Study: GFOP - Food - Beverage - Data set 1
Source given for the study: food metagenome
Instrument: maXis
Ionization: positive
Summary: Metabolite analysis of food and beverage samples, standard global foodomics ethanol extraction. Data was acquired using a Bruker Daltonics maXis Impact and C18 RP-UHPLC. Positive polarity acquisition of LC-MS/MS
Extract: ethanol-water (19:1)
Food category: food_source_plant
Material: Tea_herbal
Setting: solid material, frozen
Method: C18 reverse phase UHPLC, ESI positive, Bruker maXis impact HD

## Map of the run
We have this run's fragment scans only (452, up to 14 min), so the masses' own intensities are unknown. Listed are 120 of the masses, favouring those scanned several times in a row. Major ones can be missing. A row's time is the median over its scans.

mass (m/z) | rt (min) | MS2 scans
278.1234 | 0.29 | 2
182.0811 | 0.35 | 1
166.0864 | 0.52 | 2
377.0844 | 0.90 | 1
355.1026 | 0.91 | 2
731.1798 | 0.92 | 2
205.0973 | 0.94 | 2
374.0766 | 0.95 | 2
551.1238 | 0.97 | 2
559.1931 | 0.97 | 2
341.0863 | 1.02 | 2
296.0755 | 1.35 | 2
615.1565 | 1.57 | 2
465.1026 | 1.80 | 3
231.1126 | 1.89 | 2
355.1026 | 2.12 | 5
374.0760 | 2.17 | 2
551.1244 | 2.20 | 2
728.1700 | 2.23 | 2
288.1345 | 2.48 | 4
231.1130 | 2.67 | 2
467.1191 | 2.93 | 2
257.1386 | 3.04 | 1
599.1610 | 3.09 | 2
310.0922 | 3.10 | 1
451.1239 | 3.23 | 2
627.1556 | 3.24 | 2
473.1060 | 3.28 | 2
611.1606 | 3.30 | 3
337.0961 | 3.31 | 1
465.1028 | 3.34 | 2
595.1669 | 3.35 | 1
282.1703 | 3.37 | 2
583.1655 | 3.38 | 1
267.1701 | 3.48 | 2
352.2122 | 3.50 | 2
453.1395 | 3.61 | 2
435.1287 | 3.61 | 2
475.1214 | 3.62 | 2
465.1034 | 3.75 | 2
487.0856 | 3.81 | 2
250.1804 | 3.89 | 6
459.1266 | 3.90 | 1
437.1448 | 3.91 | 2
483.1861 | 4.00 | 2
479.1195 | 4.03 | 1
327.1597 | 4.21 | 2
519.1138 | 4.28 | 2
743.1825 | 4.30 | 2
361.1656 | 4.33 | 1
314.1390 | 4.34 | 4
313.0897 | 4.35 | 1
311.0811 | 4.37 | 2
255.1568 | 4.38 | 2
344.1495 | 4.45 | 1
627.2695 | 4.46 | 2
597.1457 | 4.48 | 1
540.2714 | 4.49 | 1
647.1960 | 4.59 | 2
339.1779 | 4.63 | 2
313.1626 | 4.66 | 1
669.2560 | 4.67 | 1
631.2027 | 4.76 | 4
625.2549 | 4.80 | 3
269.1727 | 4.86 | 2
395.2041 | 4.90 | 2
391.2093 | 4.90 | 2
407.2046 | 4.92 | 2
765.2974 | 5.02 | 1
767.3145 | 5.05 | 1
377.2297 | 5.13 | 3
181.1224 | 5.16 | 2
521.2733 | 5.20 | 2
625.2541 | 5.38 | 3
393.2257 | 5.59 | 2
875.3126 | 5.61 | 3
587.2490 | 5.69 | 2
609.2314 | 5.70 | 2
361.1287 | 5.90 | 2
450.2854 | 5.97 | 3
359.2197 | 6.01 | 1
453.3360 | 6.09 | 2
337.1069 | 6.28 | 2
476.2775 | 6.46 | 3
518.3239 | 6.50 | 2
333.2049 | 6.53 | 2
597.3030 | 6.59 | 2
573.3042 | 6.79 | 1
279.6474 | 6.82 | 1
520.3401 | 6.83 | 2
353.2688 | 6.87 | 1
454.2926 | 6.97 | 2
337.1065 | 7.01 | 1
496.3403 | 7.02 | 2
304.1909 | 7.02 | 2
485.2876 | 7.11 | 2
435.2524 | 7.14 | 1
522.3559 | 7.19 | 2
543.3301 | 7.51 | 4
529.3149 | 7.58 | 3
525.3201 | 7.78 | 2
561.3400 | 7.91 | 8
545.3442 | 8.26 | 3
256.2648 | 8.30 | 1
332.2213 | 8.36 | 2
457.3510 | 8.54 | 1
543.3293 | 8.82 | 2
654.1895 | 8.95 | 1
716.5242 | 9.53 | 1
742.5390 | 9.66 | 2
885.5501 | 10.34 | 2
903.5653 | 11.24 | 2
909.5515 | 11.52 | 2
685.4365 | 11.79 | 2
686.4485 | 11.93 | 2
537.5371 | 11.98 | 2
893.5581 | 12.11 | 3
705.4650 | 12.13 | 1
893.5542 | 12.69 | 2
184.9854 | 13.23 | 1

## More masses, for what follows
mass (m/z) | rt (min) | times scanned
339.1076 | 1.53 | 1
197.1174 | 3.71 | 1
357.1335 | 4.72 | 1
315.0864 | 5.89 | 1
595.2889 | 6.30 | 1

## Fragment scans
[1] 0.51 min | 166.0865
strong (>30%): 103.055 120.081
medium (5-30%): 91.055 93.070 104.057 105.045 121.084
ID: Level 2: Phenylalanine | C9H11NO2 | [M+H]+ | NC(Cc1ccccc1)C(=O)O. Belongs to Organic acids and derivatives / Carboxylic acids and derivatives.
Annotated peaks: 120.081 C8H10N+ phenylalanine immonium; 103.055 C8H7+; 93.070 C7H9+ from *Cc1ccccc1

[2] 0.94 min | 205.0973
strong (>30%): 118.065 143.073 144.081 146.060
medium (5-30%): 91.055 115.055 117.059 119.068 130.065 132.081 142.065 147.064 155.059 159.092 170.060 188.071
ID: Neutral formula C11H12N2O2 ([M+H]+); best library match Tryptophan, SMILES NC(Cc1c[nH]c2ccccc12)C(=O)O. (Indoles and derivatives).
Annotated peaks: 188.071 C11H10NO2+; 170.060 C11H8NO+; 159.092 C10H11N2+ tryptophan immonium; 146.060 C9H8NO+; 144.081 C10H10N+; 143.073 C10H9N+•; 142.065 C10H8N+; 132.081 C9H10N+ from *Cc1c[nH]c2ccccc12; 130.065 C9H8N+ indolylmethyl (quinolinium); 118.065 C8H8N+ from *c1c[nH]c2ccccc12; 115.055 C9H7+; 91.055 C7H7+

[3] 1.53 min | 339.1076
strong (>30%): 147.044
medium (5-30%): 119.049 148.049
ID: [M+H]+ of C16H18O8; a weak lead is 4-P-Coumaroylquinic acid, O=C(C=Cc1ccc(O)cc1)OC1C(O)CC(O)(C(=O)O)CC1O or something close to it.
Annotated peaks: 147.044 C9H7O2+; 119.049 C8H7O+

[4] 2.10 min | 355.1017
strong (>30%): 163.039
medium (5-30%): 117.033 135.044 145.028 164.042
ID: C16H18O9, seen as [M+H]+. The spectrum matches Chlorogenic Acid, O=C(O)C1(O)CC(O)C(O)C(OC(=O)C=Cc2ccc(O)c(O)c2)C1 (MSI level 2). The isomer Cryptochlorogenic acid (O=C(C=Cc1ccc(O)c(O)c1)OC1C(O)CC(O)(C(=O)O)CC1O) fits about as well. (Organic oxygen compounds / Organooxygen compounds).
Annotated peaks: 163.039 C9H7O3+; 145.028 C9H5O2+; 135.044 C8H7O2+; 117.033 C8H5O+

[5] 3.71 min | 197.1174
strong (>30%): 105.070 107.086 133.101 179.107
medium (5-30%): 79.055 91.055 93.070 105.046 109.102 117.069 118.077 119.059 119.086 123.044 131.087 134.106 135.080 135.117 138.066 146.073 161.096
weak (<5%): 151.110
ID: Level 2: Loliolide | C11H16O3 | [M+H]+ | CC1(C)CC(O)CC2(C)OC(=O)C=C12. Class: Organoheterocyclic compounds > Benzofurans.
Annotated peaks: 179.107 C11H15O2+; 161.096 C11H13O+; 135.117 C10H15+; 135.080 C9H11O+; 133.101 C10H13+; 123.044 C7H7O2+; 119.086 C9H11+; 109.102 C8H13+; 107.086 C8H11+; 105.070 C8H9+; 93.070 C7H9+; 91.055 C7H7+; 79.055 C6H7+

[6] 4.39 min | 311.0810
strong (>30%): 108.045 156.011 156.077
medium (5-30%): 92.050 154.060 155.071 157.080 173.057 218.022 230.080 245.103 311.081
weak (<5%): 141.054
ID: Neutral formula C12H14N4O4S ([M+H]+); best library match Sulfadimethoxine, SMILES COc1cc(NS(=O)(=O)c2ccc(N)cc2)nc(OC)n1. Could also be Sulfadoxine (COc1ncnc(NS(=O)(=O)c2ccc(N)cc2)c1OC). (Benzene and substituted derivatives).
Annotated peaks: 311.081 C12H15N4O4S+ precursor; 245.103 C12H13N4O2+; 156.077 C6H10N3O2+; 156.011 C6H6NO2S+; 155.071 C8H11O3+; 141.054 C7H9O3+; 108.045 C6H6NO+; 92.050 C6H6N+

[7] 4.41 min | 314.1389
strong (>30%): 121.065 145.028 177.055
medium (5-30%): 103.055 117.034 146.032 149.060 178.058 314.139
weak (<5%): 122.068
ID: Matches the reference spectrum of feruloyltyramine. Formula C18H19NO4, ion [M+H]+, structure COc1cc(C=CC(O)=NCCc2ccc(O)cc2)ccc1O. (Phenols).
Annotated peaks: 314.139 C18H20NO4+ precursor; 177.055 C10H9O3+; 149.060 C9H9O2+ from *C=Cc1ccc(O)c(OC)c1; 145.028 C9H5O2+; 121.065 C8H9O+ from *CCc1ccc(O)cc1; 117.034 C8H5O+; 103.055 C8H7+

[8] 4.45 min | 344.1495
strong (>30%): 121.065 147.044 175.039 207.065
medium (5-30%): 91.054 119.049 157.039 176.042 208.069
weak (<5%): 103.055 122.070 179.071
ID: Neutral formula C19H21NO5 ([M+H]+); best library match N-trans-Sinapoyltyramine, SMILES COc1cc(C=CC(=O)NCCc2ccc(O)cc2)cc(OC)c1O. Compound class: Phenylpropanoids and polyketides / Cinnamic acids and derivatives.
Annotated peaks: 207.065 C11H11O4+ from *C(=O)C=Cc1cc(OC)c(O)c(OC)c1; 179.071 C10H11O3+ from *C=Cc1cc(OC)c(O)c(OC)c1; 175.039 C10H7O3+; 147.044 C9H7O2+ coumaroyl acylium; 121.065 C8H9O+ from *CCc1ccc(O)cc1; 119.049 C8H7O+; 103.055 C8H7+; 91.054 C7H7+ benzyl/tropylium

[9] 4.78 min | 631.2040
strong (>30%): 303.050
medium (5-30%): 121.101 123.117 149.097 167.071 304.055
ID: [M+H]+ of C31H34O14; a weak lead is Cypellogin A, CC(C)(O)C1CC=C(C(=O)OCC2OC(Oc3c(-c4ccc(O)c(O)c4)oc4cc(O)cc(O)c4c3=O)C(O)C(O)C2O)CC1 or something close to it. Class: Flavonoids.
Annotated peaks: 303.050 C15H11O7+; 167.071 C9H11O3+; 149.097 C10H13O+; 123.117 C9H15+; 121.101 C9H13+

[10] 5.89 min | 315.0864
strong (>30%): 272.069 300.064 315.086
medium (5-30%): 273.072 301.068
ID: [M+H]+ of C17H14O6; best candidate, uncertain: Pilloin, COc1cc(O)c2c(=O)cc(-c3ccc(OC)c(O)c3)oc2c1. Class: Flavonoids.
Annotated peaks: 315.086 C17H15O6+ precursor; 300.064 C16H12O6+•; 272.069 C15H12O5+•
Ranked candidates for C17H14O6 [M+H]+: 70% Pilloin, COc1cc(O)c2c(=O)cc(-c3ccc(OC)c(O)c3)oc2c1; 8% Velutin, COc1cc(O)c2c(=O)cc(-c3ccc(O)c(OC)c3)oc2c1; 22% other

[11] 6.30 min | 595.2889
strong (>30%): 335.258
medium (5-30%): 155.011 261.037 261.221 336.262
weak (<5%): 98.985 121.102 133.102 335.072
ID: Likely the lipid LPI 18:3 (C27H47O12P, [M+H]+).
Annotated peaks: 335.258 C21H35O3+; 261.221 C18H29O+; 261.037 C6H14O9P+; 155.011 C3H8O5P+; 133.102 C10H13+; 121.102 C9H13+; 98.985 H4O4P+

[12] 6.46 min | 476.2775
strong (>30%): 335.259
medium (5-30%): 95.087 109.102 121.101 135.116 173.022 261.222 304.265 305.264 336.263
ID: LPE 18:3, C23H42NO7P, [M+H]+; lysophosphatidylethanolamine by its class-specific fragments.
Annotated peaks: 335.259 C21H35O3+; 304.265 C20H34NO+; 261.222 C18H29O+; 135.116 C10H15+; 121.101 C9H13+; 109.102 C8H13+

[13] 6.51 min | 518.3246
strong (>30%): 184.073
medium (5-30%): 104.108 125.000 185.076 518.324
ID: lysophosphatidylcholine; LPC 18:3; C26H48NO7P; [M+H]+.
Annotated peaks: 518.324 C26H49NO7P+ precursor; 184.073 C5H15NO4P+; 125.000 C2H6O4P+; 104.108 C5H14NO+

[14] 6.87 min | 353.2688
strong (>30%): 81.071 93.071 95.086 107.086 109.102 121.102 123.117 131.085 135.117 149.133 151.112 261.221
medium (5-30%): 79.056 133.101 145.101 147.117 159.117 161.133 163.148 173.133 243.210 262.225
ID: A weak lead: MG 18:3, C21H36O4, [M+H]+.
Annotated peaks: 261.221 C18H29O+; 173.133 C13H17+; 163.148 C12H19+; 161.133 C12H17+; 159.117 C12H15+; 151.112 C10H15O+; 149.133 C11H17+; 147.117 C11H15+; 145.101 C11H13+; 135.117 C10H15+; 133.101 C10H13+; 131.085 C10H11+; 123.117 C9H15+; 121.102 C9H13+; 107.086 C8H11+; 95.086 C7H11+; 93.071 C7H9+

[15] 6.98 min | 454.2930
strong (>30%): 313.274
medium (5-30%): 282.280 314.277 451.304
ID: Level 3: LPE 16:0 | C21H44NO7P | [M+H]+.
Annotated peaks: 313.274 C19H37O3+; 282.280 C18H36NO+

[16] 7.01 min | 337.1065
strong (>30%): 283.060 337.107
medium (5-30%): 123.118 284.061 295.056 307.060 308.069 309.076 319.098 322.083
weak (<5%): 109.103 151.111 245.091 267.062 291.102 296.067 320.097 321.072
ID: [M+H]+ of C20H16O5; a weak lead is Alpinumisoflavone, CC1(C)C=Cc2c(cc3occ(-c4ccc(O)cc4)c(=O)c3c2O)O1 or something close to it.
Annotated peaks: 337.107 C20H17O5+ precursor; 322.083 C19H14O5+•; 319.098 C20H15O4+; 309.076 C18H13O5+; 308.069 C18H12O5+•; 307.060 C18H11O5+; 291.102 C19H15O3+; 283.060 C16H11O5+
Ranked candidates for C20H16O5 [M+H]+: 22% Alpinumisoflavone, CC1(C)C=Cc2c(cc3occ(-c4ccc(O)cc4)c(=O)c3c2O)O1; 78% other

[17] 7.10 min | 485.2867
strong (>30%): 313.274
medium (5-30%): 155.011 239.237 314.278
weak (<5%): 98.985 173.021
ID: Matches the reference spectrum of LPG 16:0: C22H45O9P, ion [M+H]+. Belongs to lysophosphatidylglycerol.
Annotated peaks: 313.274 C19H37O3+; 239.237 C16H31O+; 173.021 C3H10O6P+; 155.011 C3H8O5P+

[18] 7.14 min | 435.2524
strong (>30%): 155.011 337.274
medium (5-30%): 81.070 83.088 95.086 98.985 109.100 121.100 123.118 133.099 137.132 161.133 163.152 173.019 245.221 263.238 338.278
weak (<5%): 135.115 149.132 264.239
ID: A weak lead: LPA 18:2, C21H39O7P, [M+H]+.
Annotated peaks: 337.274 C21H37O3+; 263.238 C18H31O+; 161.133 C12H17+; 155.011 C3H8O5P+; 149.132 C11H17+; 137.132 C10H17+; 109.100 C8H13+; 98.985 H4O4P+; 95.086 C7H11+; 81.070 C6H9+

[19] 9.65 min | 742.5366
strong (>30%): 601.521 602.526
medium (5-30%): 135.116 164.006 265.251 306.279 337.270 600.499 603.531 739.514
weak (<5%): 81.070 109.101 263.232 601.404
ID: PE 36:3, C41H76NO8P, [M+H]+; phosphatidylethanolamine by its class-specific fragments.
Annotated peaks: 602.526 C35H73NO4P+; 601.521 C39H69O4+; 600.499 C38H66NO4+; 306.279 C20H36NO+; 135.116 C10H15+; 109.101 C8H13+; 81.070 C6H9+

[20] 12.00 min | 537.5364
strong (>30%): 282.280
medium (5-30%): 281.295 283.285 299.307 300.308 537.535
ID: [M+H]+ of C34H68N2O2; a weak lead is N-[2-(hexadecanoylamino)ethyl]hexadecanamide, CCCCCCCCCCCCCCCC(=O)NCCNC(=O)CCCCCCCCCCCCCCC or something close to it. Class: Fatty Acyls.
Annotated peaks: 537.535 C34H69N2O2+ precursor; 299.307 C18H39N2O+; 282.280 C18H36NO+; 281.295 C18H37N2+

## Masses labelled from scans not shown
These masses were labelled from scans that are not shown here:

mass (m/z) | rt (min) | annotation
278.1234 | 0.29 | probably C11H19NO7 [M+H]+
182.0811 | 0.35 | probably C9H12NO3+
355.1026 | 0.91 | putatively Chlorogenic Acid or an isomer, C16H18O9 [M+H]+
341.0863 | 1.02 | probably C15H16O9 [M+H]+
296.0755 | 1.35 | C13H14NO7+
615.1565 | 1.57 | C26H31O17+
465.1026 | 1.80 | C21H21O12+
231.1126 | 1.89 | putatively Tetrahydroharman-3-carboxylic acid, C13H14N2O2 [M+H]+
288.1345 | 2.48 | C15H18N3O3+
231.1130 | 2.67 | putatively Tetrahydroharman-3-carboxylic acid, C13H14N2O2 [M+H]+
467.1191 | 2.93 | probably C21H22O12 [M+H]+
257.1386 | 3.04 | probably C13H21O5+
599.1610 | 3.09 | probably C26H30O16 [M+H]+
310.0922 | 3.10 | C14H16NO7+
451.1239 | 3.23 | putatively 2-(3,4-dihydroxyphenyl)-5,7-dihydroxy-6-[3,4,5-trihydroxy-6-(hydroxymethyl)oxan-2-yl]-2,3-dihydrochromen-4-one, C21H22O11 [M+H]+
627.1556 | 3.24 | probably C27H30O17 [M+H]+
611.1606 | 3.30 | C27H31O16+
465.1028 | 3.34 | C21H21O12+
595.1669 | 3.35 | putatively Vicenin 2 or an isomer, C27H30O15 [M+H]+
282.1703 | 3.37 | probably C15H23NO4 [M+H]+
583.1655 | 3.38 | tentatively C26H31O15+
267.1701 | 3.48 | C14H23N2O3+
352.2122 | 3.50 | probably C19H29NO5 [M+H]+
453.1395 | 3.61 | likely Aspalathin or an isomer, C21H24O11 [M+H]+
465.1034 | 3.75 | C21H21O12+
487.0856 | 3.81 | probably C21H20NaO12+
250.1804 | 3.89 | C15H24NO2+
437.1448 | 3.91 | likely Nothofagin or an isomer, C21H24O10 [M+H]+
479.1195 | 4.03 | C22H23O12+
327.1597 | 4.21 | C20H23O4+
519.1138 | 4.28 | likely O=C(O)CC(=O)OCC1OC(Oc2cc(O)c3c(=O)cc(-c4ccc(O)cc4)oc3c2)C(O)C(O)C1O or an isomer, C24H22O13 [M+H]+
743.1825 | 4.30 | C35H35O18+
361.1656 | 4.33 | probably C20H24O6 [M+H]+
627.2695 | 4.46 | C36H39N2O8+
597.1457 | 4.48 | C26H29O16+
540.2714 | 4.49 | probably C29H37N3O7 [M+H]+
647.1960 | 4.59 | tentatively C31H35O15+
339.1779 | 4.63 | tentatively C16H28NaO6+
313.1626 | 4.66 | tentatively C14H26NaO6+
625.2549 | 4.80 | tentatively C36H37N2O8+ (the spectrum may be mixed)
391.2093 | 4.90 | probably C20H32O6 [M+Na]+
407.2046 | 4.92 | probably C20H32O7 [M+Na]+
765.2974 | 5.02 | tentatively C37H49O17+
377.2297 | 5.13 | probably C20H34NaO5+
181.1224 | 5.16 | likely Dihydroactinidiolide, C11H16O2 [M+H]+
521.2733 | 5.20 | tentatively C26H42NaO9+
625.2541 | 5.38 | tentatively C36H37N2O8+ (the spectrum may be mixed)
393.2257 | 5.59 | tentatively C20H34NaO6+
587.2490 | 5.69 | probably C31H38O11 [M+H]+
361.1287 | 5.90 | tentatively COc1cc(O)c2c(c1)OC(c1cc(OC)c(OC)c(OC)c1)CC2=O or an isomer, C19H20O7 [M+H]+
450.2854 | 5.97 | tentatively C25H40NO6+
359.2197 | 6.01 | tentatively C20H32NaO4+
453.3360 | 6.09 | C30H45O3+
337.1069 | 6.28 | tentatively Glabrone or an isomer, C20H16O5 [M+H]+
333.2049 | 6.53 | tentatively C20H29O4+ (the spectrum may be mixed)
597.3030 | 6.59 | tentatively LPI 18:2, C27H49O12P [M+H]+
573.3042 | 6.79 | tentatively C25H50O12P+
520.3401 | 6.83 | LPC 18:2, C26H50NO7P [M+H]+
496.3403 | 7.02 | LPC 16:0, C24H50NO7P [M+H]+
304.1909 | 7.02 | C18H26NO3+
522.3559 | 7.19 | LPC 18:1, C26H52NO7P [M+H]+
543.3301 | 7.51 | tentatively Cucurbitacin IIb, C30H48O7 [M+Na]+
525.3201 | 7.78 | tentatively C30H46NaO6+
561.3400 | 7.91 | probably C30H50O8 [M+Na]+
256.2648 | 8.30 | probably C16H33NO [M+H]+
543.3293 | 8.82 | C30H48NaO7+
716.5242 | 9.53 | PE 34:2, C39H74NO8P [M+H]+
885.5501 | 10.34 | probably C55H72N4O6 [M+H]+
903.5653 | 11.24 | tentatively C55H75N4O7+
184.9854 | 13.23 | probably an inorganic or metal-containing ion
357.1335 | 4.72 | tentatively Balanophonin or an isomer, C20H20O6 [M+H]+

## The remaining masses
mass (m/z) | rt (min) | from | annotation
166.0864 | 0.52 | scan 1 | putatively Phenylalanine, C9H11NO2 [M+H]+
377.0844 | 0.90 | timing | probably [M+Na]+ of the molecule that gives 355.1026 (putatively Chlorogenic Acid or an isomer)
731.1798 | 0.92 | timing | probably [2M+Na]+ of the molecule that gives 355.1026 (putatively Chlorogenic Acid or an isomer)
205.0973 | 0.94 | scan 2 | putatively Tryptophan, C11H12N2O2 [M+H]+
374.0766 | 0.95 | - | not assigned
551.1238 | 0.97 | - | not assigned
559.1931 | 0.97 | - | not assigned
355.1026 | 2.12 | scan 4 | putatively Chlorogenic Acid or an isomer, C16H18O9 [M+H]+
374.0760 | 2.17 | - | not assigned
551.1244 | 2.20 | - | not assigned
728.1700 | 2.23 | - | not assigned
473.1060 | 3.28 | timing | probably [M+Na]+ of the molecule that gives 451.1239 (C21H22O11)
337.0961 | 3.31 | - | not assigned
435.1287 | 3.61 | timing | probably [M+H-H2O]+ of the molecule that gives 453.1395 (likely Aspalathin or an isomer)
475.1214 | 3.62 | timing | probably [M+Na]+ of the molecule that gives 453.1395 (likely Aspalathin or an isomer)
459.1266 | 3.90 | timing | probably [M+Na]+ of the molecule that gives 437.1448 (likely Nothofagin or an isomer)
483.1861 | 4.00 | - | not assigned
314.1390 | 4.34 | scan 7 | putatively feruloyltyramine, C18H19NO4 [M+H]+
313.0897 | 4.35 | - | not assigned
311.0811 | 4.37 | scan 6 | putatively Sulfadimethoxine or an isomer, C12H14N4O4S [M+H]+, often an added standard
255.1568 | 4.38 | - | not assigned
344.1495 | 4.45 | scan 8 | putatively N-trans-Sinapoyltyramine, C19H21NO5 [M+H]+
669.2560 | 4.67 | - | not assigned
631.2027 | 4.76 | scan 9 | tentatively Cypellogin A or an isomer, C31H34O14 [M+H]+
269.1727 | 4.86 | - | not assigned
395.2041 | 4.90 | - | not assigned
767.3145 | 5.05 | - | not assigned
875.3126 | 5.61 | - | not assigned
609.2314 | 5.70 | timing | probably [M+Na]+ of the molecule that gives 587.2490 (C31H38O11)
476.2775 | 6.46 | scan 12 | LPE 18:3, C23H42NO7P [M+H]+
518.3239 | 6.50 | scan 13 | LPC 18:3, C26H48NO7P [M+H]+
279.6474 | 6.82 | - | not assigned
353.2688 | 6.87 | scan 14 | tentatively MG 18:3, C21H36O4 [M+H]+
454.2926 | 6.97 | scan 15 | LPE 16:0, C21H44NO7P [M+H]+
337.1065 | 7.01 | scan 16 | tentatively Alpinumisoflavone or an isomer, C20H16O5 [M+H]+
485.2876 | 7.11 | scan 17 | putatively LPG 16:0, C22H45O9P [M+H]+
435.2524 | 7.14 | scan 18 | tentatively LPA 18:2, C21H39O7P [M+H]+
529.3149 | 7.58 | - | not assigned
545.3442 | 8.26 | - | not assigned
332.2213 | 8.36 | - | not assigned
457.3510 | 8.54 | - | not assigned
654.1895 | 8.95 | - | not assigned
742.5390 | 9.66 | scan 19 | PE 36:3, C41H76NO8P [M+H]+
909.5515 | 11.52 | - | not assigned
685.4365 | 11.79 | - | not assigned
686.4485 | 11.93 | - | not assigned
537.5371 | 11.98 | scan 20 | tentatively N-[2-(hexadecanoylamino)ethyl]hexadecanamide or an isomer, C34H68N2O2 [M+H]+, usually a lab contaminant
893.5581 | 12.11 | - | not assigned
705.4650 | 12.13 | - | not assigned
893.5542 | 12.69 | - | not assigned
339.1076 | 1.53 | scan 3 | tentatively 4-P-Coumaroylquinic acid or an isomer, C16H18O8 [M+H]+
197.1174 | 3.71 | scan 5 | putatively Loliolide, C11H16O3 [M+H]+
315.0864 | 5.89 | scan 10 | tentatively Pilloin, C17H14O6 [M+H]+
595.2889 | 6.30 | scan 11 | likely LPI 18:3, C27H47O12P [M+H]+

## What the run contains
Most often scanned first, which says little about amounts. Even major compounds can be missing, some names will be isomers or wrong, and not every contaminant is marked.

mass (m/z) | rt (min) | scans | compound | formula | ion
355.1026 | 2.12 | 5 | putatively Chlorogenic Acid or an isomer | C16H18O9 | [M+H]+
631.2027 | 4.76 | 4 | tentatively Cypellogin A or an isomer | C31H34O14 | [M+H]+
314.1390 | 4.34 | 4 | putatively feruloyltyramine | C18H19NO4 | [M+H]+
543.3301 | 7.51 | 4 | tentatively Cucurbitacin IIb | C30H48O7 | [M+Na]+
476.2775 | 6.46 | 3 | LPE 18:3 | C23H42NO7P | [M+H]+
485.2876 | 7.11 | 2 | putatively LPG 16:0 | C22H45O9P | [M+H]+
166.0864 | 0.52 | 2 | putatively Phenylalanine | C9H11NO2 | [M+H]+
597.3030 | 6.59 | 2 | tentatively LPI 18:2 | C27H49O12P | [M+H]+
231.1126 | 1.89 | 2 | putatively Tetrahydroharman-3-carboxylic acid | C13H14N2O2 | [M+H]+
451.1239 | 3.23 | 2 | putatively 2-(3,4-dihydroxyphenyl)-5,7-dihydroxy-6-[3,4,5-trihydroxy-6-(hydroxymethyl)oxan-2-yl]-2,3-dihydrochromen-4-one | C21H22O11 | [M+H]+
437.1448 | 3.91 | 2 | likely Nothofagin or an isomer | C21H24O10 | [M+H]+
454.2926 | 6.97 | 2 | LPE 16:0 | C21H44NO7P | [M+H]+
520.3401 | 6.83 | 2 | LPC 18:2 | C26H50NO7P | [M+H]+
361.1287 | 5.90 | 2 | tentatively COc1cc(O)c2c(c1)OC(c1cc(OC)c(OC)c(OC)c1)CC2=O or an isomer | C19H20O7 | [M+H]+
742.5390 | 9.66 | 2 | PE 36:3 | C41H76NO8P | [M+H]+
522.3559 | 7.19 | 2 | LPC 18:1 | C26H52NO7P | [M+H]+
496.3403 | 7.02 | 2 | LPC 16:0 | C24H50NO7P | [M+H]+
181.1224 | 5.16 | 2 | likely Dihydroactinidiolide | C11H16O2 | [M+H]+
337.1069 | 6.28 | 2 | tentatively Glabrone or an isomer | C20H16O5 | [M+H]+
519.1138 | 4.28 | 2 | likely O=C(O)CC(=O)OCC1OC(Oc2cc(O)c3c(=O)cc(-c4ccc(O)cc4)oc3c2)C(O)C(O)C1O or an isomer | C24H22O13 | [M+H]+
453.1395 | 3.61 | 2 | likely Aspalathin or an isomer | C21H24O11 | [M+H]+
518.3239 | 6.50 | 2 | LPC 18:3 | C26H48NO7P | [M+H]+
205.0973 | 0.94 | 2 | putatively Tryptophan | C11H12N2O2 | [M+H]+
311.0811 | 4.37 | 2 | putatively Sulfadimethoxine or an isomer, often an added standard | C12H14N4O4S | [M+H]+
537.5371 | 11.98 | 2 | tentatively N-[2-(hexadecanoylamino)ethyl]hexadecanamide or an isomer, usually a lab contaminant | C34H68N2O2 | [M+H]+
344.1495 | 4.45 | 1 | putatively N-trans-Sinapoyltyramine | C19H21NO5 | [M+H]+
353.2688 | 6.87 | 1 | tentatively MG 18:3 | C21H36O4 | [M+H]+
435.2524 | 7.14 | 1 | tentatively LPA 18:2 | C21H39O7P | [M+H]+
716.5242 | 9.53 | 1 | PE 34:2 | C39H74NO8P | [M+H]+
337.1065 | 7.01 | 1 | tentatively Alpinumisoflavone or an isomer | C20H16O5 | [M+H]+
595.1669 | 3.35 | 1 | putatively Vicenin 2 or an isomer | C27H30O15 | [M+H]+
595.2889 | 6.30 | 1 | likely LPI 18:3 | C27H47O12P | [M+H]+
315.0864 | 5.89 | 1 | tentatively Pilloin | C17H14O6 | [M+H]+
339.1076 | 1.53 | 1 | tentatively 4-P-Coumaroylquinic acid or an isomer | C16H18O8 | [M+H]+
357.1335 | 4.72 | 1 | tentatively Balanophonin or an isomer | C20H20O6 | [M+H]+
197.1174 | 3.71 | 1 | putatively Loliolide | C11H16O3 | [M+H]+